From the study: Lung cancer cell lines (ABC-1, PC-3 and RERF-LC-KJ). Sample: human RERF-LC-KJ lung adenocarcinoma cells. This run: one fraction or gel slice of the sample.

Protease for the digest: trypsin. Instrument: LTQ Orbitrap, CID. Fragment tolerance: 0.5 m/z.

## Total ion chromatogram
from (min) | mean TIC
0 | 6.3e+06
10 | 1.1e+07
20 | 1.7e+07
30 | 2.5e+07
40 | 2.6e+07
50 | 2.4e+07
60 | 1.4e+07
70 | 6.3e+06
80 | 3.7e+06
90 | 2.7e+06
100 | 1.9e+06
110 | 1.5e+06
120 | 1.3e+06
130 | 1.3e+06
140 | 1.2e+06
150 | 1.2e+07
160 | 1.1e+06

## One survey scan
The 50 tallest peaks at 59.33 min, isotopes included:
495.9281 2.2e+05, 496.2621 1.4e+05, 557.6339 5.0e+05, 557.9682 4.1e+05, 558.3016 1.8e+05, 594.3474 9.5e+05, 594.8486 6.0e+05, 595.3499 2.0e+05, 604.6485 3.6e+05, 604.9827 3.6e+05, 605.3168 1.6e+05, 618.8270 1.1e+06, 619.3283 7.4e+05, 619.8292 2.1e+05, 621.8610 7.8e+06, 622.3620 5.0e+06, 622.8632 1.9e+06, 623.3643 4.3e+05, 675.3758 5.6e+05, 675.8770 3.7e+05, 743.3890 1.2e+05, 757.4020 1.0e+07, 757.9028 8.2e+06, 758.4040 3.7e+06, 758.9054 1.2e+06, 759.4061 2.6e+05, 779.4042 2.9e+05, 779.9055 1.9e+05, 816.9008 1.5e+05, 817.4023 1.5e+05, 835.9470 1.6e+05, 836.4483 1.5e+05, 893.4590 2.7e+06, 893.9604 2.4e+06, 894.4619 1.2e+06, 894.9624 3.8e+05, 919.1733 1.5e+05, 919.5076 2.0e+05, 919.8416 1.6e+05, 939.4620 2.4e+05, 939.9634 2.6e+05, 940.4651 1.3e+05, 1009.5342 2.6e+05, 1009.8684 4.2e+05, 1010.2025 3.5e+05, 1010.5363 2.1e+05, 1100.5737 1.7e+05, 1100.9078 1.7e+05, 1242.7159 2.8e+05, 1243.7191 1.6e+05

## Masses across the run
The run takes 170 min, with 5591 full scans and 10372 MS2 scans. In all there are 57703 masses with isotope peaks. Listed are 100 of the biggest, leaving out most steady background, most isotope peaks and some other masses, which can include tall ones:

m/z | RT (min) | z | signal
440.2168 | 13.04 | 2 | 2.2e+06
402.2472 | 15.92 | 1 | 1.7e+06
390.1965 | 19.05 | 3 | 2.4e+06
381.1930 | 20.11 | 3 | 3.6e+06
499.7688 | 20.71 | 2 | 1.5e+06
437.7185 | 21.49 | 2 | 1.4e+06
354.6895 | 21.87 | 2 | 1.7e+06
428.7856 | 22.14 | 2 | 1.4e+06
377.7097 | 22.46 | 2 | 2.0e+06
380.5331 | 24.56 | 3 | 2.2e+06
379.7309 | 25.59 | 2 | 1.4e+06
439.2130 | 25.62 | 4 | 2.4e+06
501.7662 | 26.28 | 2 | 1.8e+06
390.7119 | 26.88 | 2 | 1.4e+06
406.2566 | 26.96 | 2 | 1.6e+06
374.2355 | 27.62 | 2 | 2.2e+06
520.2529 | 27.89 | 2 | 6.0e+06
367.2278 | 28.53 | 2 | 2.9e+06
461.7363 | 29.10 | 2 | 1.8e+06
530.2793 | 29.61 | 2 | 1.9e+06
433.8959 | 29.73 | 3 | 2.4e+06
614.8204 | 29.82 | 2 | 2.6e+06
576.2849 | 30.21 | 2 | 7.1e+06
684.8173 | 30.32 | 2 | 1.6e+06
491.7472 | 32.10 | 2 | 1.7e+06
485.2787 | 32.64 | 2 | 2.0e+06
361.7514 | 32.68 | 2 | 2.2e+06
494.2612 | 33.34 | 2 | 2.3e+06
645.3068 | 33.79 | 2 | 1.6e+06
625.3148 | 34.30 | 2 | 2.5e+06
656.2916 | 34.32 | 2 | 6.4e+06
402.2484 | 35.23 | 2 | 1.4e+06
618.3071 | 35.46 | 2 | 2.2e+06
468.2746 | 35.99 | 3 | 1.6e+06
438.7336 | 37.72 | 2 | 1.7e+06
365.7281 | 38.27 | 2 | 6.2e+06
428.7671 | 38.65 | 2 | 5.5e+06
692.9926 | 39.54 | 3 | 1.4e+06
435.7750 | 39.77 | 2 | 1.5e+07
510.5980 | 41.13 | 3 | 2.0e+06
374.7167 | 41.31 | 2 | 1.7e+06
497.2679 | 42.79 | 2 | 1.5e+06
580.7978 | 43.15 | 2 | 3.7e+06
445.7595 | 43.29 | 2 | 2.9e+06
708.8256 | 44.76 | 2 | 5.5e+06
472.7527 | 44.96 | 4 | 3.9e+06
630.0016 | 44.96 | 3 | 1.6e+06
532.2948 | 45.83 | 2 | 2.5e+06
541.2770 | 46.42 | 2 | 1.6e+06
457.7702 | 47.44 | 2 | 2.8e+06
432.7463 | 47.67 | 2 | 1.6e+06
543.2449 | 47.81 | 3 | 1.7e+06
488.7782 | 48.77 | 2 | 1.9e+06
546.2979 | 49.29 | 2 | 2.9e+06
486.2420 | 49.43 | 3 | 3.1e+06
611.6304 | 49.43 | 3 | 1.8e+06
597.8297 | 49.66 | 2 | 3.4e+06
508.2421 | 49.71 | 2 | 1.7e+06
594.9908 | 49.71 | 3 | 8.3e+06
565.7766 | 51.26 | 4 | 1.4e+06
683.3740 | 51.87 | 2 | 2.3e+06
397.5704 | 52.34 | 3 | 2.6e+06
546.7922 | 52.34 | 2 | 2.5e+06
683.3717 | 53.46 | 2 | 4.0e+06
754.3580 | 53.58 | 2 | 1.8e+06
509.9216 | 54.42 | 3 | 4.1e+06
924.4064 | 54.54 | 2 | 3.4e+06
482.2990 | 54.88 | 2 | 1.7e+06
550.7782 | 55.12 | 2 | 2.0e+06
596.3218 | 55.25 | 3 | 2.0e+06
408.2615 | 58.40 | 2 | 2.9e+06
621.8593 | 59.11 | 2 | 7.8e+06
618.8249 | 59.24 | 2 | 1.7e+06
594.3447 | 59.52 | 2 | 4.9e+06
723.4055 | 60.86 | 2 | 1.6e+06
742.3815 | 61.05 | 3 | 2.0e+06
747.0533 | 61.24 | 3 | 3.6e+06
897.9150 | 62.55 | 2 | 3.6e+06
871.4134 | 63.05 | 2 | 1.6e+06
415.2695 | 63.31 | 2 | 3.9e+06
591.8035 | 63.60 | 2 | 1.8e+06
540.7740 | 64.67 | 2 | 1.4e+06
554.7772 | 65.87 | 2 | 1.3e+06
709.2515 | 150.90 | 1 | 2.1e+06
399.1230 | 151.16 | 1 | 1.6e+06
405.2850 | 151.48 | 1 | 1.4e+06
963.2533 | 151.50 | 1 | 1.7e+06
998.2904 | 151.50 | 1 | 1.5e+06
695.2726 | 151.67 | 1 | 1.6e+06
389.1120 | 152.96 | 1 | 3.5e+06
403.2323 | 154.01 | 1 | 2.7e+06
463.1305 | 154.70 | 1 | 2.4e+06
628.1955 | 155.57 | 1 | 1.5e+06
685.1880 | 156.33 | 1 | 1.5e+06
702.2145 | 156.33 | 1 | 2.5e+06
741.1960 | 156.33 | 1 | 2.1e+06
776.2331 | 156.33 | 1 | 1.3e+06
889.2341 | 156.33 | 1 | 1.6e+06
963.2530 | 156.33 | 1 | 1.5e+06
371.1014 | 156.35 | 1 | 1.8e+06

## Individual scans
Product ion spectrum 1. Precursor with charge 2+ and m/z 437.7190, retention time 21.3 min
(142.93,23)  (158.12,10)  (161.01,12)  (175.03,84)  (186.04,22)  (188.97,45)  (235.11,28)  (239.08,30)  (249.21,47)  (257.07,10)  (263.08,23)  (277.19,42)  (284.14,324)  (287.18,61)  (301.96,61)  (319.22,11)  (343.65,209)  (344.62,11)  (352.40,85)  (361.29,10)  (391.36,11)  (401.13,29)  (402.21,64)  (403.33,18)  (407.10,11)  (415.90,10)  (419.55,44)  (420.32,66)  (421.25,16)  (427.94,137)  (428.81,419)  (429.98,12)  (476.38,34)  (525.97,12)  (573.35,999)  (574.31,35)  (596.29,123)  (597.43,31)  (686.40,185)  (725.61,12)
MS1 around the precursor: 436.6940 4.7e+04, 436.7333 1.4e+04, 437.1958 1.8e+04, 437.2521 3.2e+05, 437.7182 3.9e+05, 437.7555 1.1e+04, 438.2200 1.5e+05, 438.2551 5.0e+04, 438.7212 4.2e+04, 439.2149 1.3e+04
ID: STLPDADR (95%)
What each peak is: 175.03 y1, 476.38 y4, 573.35 y5, 287.18 y5++, 686.40 y6, 343.65 y6++, 188.97 b2, 284.14 b3-H2O, 428.81 precursor-H2O++, 574.31 y5 iso1

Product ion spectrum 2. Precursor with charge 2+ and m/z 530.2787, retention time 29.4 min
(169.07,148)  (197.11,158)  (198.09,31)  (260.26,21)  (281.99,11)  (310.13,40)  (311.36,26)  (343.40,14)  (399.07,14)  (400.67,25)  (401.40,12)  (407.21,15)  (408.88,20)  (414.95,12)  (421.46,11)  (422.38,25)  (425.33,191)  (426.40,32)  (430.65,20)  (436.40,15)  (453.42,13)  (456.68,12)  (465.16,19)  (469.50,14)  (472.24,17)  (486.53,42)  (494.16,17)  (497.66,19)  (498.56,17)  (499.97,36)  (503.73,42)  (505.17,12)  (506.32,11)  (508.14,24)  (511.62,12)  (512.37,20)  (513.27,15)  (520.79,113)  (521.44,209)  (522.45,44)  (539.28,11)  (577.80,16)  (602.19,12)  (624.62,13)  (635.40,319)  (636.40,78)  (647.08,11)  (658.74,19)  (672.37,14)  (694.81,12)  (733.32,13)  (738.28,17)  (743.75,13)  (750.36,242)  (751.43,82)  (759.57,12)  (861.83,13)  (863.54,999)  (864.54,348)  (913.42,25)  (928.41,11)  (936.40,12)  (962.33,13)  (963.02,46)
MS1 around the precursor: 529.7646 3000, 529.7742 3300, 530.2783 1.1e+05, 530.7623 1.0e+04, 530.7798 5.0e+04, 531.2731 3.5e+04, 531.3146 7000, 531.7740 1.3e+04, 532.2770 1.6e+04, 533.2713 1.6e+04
ID: PVIDNPNYK (99%)
What each peak is: 635.40 y5, 863.54 y7, 197.11 b2, 425.33 b4, 913.42 b8, 169.07 a2, 750.36 y6 or b7, 426.40 b4 iso1, 864.54 y7 iso1

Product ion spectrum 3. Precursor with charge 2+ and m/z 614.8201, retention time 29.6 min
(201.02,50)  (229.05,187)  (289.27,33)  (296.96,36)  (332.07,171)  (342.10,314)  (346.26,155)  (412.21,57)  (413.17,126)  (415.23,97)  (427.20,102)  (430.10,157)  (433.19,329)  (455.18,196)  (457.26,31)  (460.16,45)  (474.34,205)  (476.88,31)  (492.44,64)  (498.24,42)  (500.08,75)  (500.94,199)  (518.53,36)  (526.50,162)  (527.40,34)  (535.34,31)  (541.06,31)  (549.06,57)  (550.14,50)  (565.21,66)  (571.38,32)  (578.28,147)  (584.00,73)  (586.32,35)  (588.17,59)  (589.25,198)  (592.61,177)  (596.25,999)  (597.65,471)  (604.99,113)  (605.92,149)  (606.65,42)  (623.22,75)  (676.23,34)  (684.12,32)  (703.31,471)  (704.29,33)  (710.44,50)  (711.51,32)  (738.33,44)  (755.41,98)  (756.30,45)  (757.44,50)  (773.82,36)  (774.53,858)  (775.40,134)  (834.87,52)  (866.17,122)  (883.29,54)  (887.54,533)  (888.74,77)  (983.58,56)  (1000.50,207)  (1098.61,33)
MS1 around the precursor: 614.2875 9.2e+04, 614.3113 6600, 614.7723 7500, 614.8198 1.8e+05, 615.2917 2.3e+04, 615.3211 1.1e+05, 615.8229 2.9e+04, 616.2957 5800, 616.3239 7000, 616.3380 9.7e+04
ID: VEIIANDQGNR (80%); or VEILANDQGNR (15%)
What each peak is, assuming the first: 289.27 y2, 346.26 y3, 474.34 y4, 589.25 y5, 703.31 y6, 774.53 y7, 887.54 y8, 1000.50 y9, 500.94 y9++, 229.05 b2, 342.10 b3, 455.18 b4, 526.50 b5, 755.41 b7, 883.29 b8, 457.26 y4-NH3, 571.38 y5-H2O, 757.44 y7-NH3, 983.58 y9-NH3, 623.22 b6-NH3, 738.33 b7-NH3, 201.02 a2, 427.20 a4, 605.92 precursor-H2O++, 527.40 b5 iso1, 704.29 y6 iso1, 775.40 y7 iso1

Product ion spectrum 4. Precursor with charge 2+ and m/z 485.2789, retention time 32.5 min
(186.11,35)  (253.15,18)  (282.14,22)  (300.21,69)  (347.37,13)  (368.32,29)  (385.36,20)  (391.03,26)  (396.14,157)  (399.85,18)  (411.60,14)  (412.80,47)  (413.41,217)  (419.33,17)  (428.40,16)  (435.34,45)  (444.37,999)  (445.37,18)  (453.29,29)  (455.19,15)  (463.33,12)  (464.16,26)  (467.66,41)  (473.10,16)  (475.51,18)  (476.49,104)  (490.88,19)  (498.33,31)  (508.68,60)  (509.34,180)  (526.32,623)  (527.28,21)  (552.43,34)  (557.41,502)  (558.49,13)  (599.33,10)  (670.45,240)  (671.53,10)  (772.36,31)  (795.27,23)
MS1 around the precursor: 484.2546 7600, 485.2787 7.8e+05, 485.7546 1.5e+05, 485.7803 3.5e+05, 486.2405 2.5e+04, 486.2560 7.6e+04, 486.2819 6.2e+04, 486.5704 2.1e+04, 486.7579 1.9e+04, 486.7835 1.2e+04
ID: GGGQIIPTAR (99%)
What each peak is: 444.37 y4, 557.41 y5, 670.45 y6, 300.21 b4, 413.41 b5, 526.32 b6, 282.14 b4-H2O, 396.14 b5-NH3, 509.34 b6-NH3, 498.33 a6, 476.49 precursor-H2O++, 445.37 y4 iso1, 527.28 b6 iso1, 558.49 y5 iso1, 671.53 y6 iso1

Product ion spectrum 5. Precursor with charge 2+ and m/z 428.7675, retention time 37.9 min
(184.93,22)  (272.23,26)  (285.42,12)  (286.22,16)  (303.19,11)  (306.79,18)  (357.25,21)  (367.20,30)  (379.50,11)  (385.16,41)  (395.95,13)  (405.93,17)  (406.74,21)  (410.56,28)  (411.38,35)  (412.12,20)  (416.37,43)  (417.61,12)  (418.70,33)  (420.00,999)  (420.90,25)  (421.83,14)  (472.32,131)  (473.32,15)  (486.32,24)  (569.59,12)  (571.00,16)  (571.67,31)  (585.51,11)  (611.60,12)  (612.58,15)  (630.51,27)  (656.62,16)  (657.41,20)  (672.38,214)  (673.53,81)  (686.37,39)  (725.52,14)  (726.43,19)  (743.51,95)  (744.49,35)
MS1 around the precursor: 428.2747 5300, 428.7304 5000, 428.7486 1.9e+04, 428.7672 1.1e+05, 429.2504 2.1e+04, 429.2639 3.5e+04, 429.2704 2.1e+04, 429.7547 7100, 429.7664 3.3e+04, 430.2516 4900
ID: VTIASLPR (75%)
What each peak is: 272.23 y2, 357.25 a4, 472.32 y4 or b5, 420.00 precursor-H2O++

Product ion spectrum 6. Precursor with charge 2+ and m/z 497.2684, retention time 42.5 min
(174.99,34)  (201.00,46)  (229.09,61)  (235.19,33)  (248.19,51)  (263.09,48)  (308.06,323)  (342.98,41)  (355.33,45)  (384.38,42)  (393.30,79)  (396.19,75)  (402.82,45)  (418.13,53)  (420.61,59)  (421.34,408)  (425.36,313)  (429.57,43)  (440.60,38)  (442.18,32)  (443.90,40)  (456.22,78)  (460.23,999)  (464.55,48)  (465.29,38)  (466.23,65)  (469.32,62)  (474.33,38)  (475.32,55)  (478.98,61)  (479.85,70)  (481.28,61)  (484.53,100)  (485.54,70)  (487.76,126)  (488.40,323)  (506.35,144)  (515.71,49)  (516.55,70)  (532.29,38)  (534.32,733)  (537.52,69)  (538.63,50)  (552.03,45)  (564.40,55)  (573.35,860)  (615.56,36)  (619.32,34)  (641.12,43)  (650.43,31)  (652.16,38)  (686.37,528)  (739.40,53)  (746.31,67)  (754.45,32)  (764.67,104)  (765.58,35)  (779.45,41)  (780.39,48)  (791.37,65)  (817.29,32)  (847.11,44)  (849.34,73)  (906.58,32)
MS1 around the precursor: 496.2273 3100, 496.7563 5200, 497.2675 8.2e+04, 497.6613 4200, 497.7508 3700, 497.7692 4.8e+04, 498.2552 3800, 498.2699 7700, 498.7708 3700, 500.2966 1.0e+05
ID: SGYLLPDTK (99%)
What each peak is: 248.19 y2, 460.23 y4, 573.35 y5, 686.37 y6, 425.36 y7++, 308.06 b3, 421.34 b4, 534.32 b5, 746.31 b7, 442.18 y4-H2O, 506.35 a5, 488.40 precursor-H2O++

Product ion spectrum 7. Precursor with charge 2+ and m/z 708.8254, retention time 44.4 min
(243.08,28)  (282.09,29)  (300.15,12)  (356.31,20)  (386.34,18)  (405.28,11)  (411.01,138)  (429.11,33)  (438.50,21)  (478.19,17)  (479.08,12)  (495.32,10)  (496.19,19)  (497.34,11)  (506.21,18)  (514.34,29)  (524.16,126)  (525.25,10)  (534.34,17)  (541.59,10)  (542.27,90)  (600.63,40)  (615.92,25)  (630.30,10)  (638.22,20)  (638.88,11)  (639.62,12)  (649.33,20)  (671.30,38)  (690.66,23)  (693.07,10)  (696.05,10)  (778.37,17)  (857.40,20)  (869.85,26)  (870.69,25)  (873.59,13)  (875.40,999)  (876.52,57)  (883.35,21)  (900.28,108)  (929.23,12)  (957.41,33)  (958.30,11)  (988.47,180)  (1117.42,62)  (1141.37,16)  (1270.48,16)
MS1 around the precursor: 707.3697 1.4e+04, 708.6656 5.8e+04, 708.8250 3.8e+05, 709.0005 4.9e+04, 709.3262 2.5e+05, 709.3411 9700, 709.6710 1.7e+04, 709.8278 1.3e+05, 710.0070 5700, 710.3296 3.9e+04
ID: EGLELPEDEEEK (99%)
What each peak is: 649.33 y5, 875.40 y7, 988.47 y8, 1117.42 y9, 615.92 y10++, 429.11 b4, 542.27 b5, 883.35 b8, 857.40 y7-H2O, 282.09 b3-H2O, 411.01 b4-H2O, 524.16 b5-H2O, 514.34 a5, 525.25 b5-H2O iso1, 876.52 y7 iso1

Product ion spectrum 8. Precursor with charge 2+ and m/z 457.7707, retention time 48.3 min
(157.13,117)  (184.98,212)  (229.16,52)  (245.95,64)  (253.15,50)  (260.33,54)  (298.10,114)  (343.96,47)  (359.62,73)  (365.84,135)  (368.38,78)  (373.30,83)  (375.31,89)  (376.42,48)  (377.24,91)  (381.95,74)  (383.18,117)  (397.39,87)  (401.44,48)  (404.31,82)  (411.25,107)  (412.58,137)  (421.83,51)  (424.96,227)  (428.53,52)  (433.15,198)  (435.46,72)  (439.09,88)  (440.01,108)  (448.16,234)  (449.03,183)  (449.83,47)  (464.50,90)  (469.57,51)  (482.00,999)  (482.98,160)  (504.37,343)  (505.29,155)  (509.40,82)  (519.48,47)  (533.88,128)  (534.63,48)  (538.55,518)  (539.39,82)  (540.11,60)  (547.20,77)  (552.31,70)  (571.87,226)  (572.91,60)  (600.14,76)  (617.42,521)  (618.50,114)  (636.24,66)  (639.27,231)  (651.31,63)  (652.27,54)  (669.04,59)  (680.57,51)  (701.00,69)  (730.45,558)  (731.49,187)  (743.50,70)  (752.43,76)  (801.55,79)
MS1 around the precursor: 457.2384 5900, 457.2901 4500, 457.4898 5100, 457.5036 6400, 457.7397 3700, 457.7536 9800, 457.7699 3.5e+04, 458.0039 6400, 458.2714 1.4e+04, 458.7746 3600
ID: IALLEEAR (99%)
What each peak is: 375.31 y3, 504.37 y4, 617.42 y5, 730.45 y6, 365.84 y6++, 801.55 y7, 184.98 b2, 298.10 b3, 411.25 b4, 229.16 y2-NH3, 651.31 b6-H2O, 157.13 a2 or y1-H2O, 505.29 y4 iso1, 618.50 y5 iso1, 731.49 y6 iso1

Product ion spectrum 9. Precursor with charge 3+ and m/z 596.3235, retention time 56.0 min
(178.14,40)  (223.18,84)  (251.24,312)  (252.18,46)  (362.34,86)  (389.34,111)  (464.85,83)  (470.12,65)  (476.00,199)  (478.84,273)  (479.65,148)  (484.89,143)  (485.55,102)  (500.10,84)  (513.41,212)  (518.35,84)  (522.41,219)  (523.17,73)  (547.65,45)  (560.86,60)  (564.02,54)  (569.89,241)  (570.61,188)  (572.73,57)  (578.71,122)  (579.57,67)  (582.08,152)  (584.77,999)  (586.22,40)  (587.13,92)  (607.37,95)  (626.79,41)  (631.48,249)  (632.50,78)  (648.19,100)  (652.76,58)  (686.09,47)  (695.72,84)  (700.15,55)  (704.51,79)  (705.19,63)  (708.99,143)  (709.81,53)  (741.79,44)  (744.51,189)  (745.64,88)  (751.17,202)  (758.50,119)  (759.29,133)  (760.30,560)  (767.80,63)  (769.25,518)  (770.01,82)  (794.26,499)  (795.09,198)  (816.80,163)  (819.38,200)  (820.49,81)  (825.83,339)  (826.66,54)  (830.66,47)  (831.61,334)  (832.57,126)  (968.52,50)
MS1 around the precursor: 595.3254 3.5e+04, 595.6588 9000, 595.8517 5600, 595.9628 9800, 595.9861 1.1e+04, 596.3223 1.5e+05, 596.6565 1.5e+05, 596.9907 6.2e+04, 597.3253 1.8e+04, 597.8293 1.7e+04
ID: HLEINPDHSIIETLR (99%)
What each peak is: 389.34 y3, 518.35 y4, 631.48 y5, 744.51 y6, 831.61 y7, 968.52 y8, 484.89 y8++, 648.19 y11++, 769.25 y13++, 825.83 y14++, 251.24 b2, 607.37 b5, 819.38 b7, 478.84 b8++, 522.41 b9++, 700.15 b12++, 476.00 y8-H2O++, 582.08 y10-H2O++, 569.89 b10-H2O++, 223.18 a2, 362.34 b3-H2O or y9+++, 513.41 b9-H2O++ or y13+++, 632.50 y5 iso1, 745.64 y6 iso1, 820.49 b7 iso1, 832.57 y7 iso1

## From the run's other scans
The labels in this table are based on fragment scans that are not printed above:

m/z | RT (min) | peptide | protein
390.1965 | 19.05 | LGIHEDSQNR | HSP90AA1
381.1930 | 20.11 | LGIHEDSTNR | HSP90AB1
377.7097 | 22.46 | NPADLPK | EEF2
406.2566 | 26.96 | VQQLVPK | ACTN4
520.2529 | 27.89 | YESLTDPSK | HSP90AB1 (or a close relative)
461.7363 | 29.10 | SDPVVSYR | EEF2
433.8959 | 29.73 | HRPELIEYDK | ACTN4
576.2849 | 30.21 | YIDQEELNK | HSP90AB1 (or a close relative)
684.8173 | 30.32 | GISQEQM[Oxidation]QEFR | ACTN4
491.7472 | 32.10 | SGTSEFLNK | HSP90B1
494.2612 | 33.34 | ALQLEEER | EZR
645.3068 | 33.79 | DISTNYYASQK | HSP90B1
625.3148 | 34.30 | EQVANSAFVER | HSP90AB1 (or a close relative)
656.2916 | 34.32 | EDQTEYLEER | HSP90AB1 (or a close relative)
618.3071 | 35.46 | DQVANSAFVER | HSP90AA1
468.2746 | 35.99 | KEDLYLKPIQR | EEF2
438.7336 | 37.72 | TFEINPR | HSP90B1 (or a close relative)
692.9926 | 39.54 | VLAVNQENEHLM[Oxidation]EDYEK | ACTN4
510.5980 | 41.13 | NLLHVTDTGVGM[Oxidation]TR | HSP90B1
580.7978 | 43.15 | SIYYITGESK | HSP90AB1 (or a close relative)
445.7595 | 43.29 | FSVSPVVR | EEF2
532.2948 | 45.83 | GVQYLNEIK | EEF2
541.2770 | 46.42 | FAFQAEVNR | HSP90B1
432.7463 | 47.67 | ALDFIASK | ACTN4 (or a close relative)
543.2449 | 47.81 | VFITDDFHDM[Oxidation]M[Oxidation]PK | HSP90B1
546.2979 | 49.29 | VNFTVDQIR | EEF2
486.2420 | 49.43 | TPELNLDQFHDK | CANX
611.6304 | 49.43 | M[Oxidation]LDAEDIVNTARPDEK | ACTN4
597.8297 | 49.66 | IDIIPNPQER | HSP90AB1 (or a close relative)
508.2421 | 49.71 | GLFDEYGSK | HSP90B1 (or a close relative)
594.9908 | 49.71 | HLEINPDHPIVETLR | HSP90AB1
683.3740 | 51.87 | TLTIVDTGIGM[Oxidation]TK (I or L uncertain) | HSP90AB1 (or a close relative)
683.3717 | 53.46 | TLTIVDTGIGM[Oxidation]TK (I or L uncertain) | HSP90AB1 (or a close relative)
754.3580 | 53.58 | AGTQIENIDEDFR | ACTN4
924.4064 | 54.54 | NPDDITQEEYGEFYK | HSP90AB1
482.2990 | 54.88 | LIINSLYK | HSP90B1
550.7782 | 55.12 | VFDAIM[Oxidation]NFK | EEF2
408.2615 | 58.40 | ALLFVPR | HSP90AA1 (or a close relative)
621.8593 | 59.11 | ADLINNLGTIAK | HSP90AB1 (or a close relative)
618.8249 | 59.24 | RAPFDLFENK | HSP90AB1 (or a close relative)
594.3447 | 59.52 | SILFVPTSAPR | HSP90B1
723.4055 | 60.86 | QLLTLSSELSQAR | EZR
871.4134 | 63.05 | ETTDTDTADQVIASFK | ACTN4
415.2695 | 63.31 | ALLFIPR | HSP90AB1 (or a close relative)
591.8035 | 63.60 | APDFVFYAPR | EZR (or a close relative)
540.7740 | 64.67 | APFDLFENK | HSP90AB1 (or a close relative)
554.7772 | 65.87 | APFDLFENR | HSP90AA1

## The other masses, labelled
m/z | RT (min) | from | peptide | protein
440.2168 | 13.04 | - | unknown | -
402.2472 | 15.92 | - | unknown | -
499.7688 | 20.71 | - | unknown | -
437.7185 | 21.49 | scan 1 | STLPDADR | ACTN4
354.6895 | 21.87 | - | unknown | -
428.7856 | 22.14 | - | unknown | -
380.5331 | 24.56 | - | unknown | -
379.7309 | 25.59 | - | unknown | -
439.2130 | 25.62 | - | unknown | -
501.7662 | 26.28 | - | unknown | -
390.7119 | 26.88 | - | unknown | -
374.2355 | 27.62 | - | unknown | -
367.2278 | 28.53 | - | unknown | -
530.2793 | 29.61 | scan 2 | PVIDNPNYK | CANX
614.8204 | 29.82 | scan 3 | VEIIANDQGNR (I or L uncertain) | HSPA5 (or a close relative)
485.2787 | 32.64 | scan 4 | GGGQIIPTAR | EEF2 (or a close relative)
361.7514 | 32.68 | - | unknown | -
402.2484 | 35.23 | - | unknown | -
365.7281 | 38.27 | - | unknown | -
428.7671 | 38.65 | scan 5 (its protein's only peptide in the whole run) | VTIASLPR (uncertain) | IRAG2, if the peptide is right (rests on one peptide)
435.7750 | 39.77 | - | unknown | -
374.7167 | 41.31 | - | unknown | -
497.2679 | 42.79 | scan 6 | SGYLLPDTK | HSP90B1
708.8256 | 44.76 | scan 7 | EGLELPEDEEEK | HSP90AB1 (or a close relative)
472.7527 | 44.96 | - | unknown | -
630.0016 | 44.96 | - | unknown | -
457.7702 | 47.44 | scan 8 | IALLEEAR | EZR (or a close relative)
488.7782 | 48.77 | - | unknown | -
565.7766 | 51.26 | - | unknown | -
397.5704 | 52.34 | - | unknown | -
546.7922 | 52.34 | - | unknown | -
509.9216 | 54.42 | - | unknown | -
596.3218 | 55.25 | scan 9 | HLEINPDHSIIETLR | HSP90AA1
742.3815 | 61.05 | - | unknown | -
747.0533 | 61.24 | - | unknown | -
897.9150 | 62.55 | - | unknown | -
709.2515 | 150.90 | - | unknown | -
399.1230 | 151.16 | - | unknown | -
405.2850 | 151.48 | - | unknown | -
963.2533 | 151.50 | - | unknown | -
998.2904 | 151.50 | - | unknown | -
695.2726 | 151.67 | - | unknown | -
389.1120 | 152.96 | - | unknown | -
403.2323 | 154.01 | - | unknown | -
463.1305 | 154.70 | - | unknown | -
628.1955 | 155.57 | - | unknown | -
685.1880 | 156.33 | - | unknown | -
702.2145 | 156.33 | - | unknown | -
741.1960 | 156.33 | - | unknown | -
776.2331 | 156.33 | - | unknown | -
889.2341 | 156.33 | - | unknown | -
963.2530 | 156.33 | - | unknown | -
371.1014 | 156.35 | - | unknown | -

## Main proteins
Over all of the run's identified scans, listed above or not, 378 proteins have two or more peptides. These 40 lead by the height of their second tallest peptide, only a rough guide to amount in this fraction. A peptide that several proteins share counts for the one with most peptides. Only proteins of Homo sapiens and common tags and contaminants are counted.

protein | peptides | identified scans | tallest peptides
Heat shock protein HSP 90-beta (HSP90AB1, P08238) | 41 | 117 | 1.0e+07 8.3e+06 7.8e+06
Elongation factor 2 (EEF2, P13639) | 31 | 56 | 2.9e+06 2.9e+06 2.5e+06
Heat shock protein HSP 90-alpha (HSP90AA1, P07900) | 18 | 47 | 3.4e+06 2.9e+06 2.4e+06
Endoplasmin (HSP90B1, P14625) | 29 | 50 | 4.9e+06 2.7e+06 2.1e+06
Endoplasmic reticulum chaperone BiP (HSPA5, P11021) | 31 | 52 | 2.7e+06 2.6e+06 2.0e+06
Alpha-actinin-4 (ACTN4, O43707) | 47 | 83 | 2.6e+06 2.4e+06 2.4e+06
Ezrin (EZR, P15311) | 26 | 48 | 2.8e+06 2.3e+06 1.8e+06
Calnexin (CANX, P27824) | 25 | 44 | 3.1e+06 1.9e+06 1.7e+06
Elongation factor 1-alpha 1 (EEF1A1, P68104) (or a close relative) | 14 | 19 | 1.8e+06 1.6e+06 1.3e+06
Nucleolin (NCL, P19338) | 20 | 22 | 1.6e+06 1.2e+06 1.1e+06
Heat shock cognate 71 kDa protein (HSPA8, P11142) | 21 | 35 | 1.3e+06 1.1e+06 1.0e+06
Splicing factor, proline- and glutamine-rich (SFPQ, P23246) | 20 | 30 | 1.1e+06 1.1e+06 9.3e+05
Trypsin (P00761, Sus scrofa), a common contaminant | 7 | 16 | 1.1e+07 1.0e+06 6.3e+05
Transitional endoplasmic reticulum ATPase (VCP, P55072) | 29 | 38 | 9.0e+05 8.4e+05 8.3e+05
Glycogen phosphorylase, liver form (PYGL, P06737) | 30 | 33 | 1.0e+06 8.3e+05 6.1e+05
Neutral alpha-glucosidase AB (GANAB, Q14697) | 24 | 30 | 1.2e+06 8.0e+05 7.0e+05
Integrin beta-1 (ITGB1, P05556) | 11 | 12 | 7.5e+05 6.7e+05 6.2e+05
Transcription intermediary factor 1-beta (TRIM28, Q13263) | 27 | 41 | 6.5e+05 6.4e+05 5.3e+05
Importin subunit beta-1 (KPNB1, Q14974) | 22 | 30 | 7.2e+05 6.1e+05 5.9e+05
X-ray repair cross-complementing protein 5 (XRCC5, P13010) | 17 | 20 | 6.8e+05 5.9e+05 4.4e+05
Caprin-1 (CAPRIN1, Q14444) | 8 | 10 | 6.0e+05 5.6e+05 4.2e+05
Lysosome-associated membrane glycoprotein 1 (LAMP1, P11279) | 3 | 3 | 6.3e+05 5.3e+05 5.6e+04
Catenin alpha-1 (CTNNA1, P35221) | 31 | 36 | 5.4e+05 5.2e+05 3.8e+05
Gelsolin (GSN, P06396) | 23 | 26 | 7.9e+05 5.2e+05 3.9e+05
C-1-tetrahydrofolate synthase, cytoplasmic (MTHFD1, P11586) | 33 | 36 | 5.6e+05 5.0e+05 4.6e+05
Coatomer subunit beta (COPB1, P53618) | 27 | 32 | 5.8e+05 4.9e+05 4.6e+05
Coatomer subunit gamma-1 (COPG1, Q9Y678) | 21 | 24 | 5.2e+05 4.8e+05 4.6e+05
Actin, cytoplasmic 1 (ACTB, P60709) (or a close relative) | 12 | 15 | 5.1e+05 4.7e+05 3.9e+05
Ribonucleoside-diphosphate reductase large subunit (RRM1, P23921) | 18 | 21 | 5.7e+05 4.2e+05 4.1e+05
Glycogen phosphorylase, brain form (PYGB, P11216) | 19 | 24 | 4.5e+05 3.8e+05 3.7e+05
Glucosidase 2 subunit beta (PRKCSH, P14314) | 12 | 18 | 6.5e+05 3.8e+05 2.9e+05
Pyruvate kinase PKM (PKM, P14618) | 17 | 20 | 5.9e+05 3.7e+05 3.6e+05
Threonine--tRNA ligase 1, cytoplasmic (TARS1, P26639) | 19 | 22 | 6.0e+05 3.6e+05 3.4e+05
Cold shock domain-containing protein E1 (CSDE1, O75534) | 18 | 20 | 3.7e+05 3.6e+05 2.3e+05
Catenin delta-1 (CTNND1, O60716) | 21 | 23 | 3.7e+05 3.4e+05 3.1e+05
Amino acid transporter heavy chain SLC3A2 (SLC3A2, P08195) | 19 | 19 | 5.1e+05 3.4e+05 3.4e+05
ATP-dependent RNA helicase DDX1 (DDX1, Q92499) | 15 | 16 | 4.2e+05 3.4e+05 3.1e+05
Programmed cell death 6-interacting protein (PDCD6IP, Q8WUM4) | 25 | 29 | 4.0e+05 3.3e+05 3.3e+05
Interleukin enhancer-binding factor 3 (ILF3, Q12906) | 19 | 20 | 3.5e+05 3.2e+05 3.1e+05
Myristoylated alanine-rich C-kinase substrate (MARCKS, P29966) | 8 | 11 | 3.6e+05 3.2e+05 2.0e+05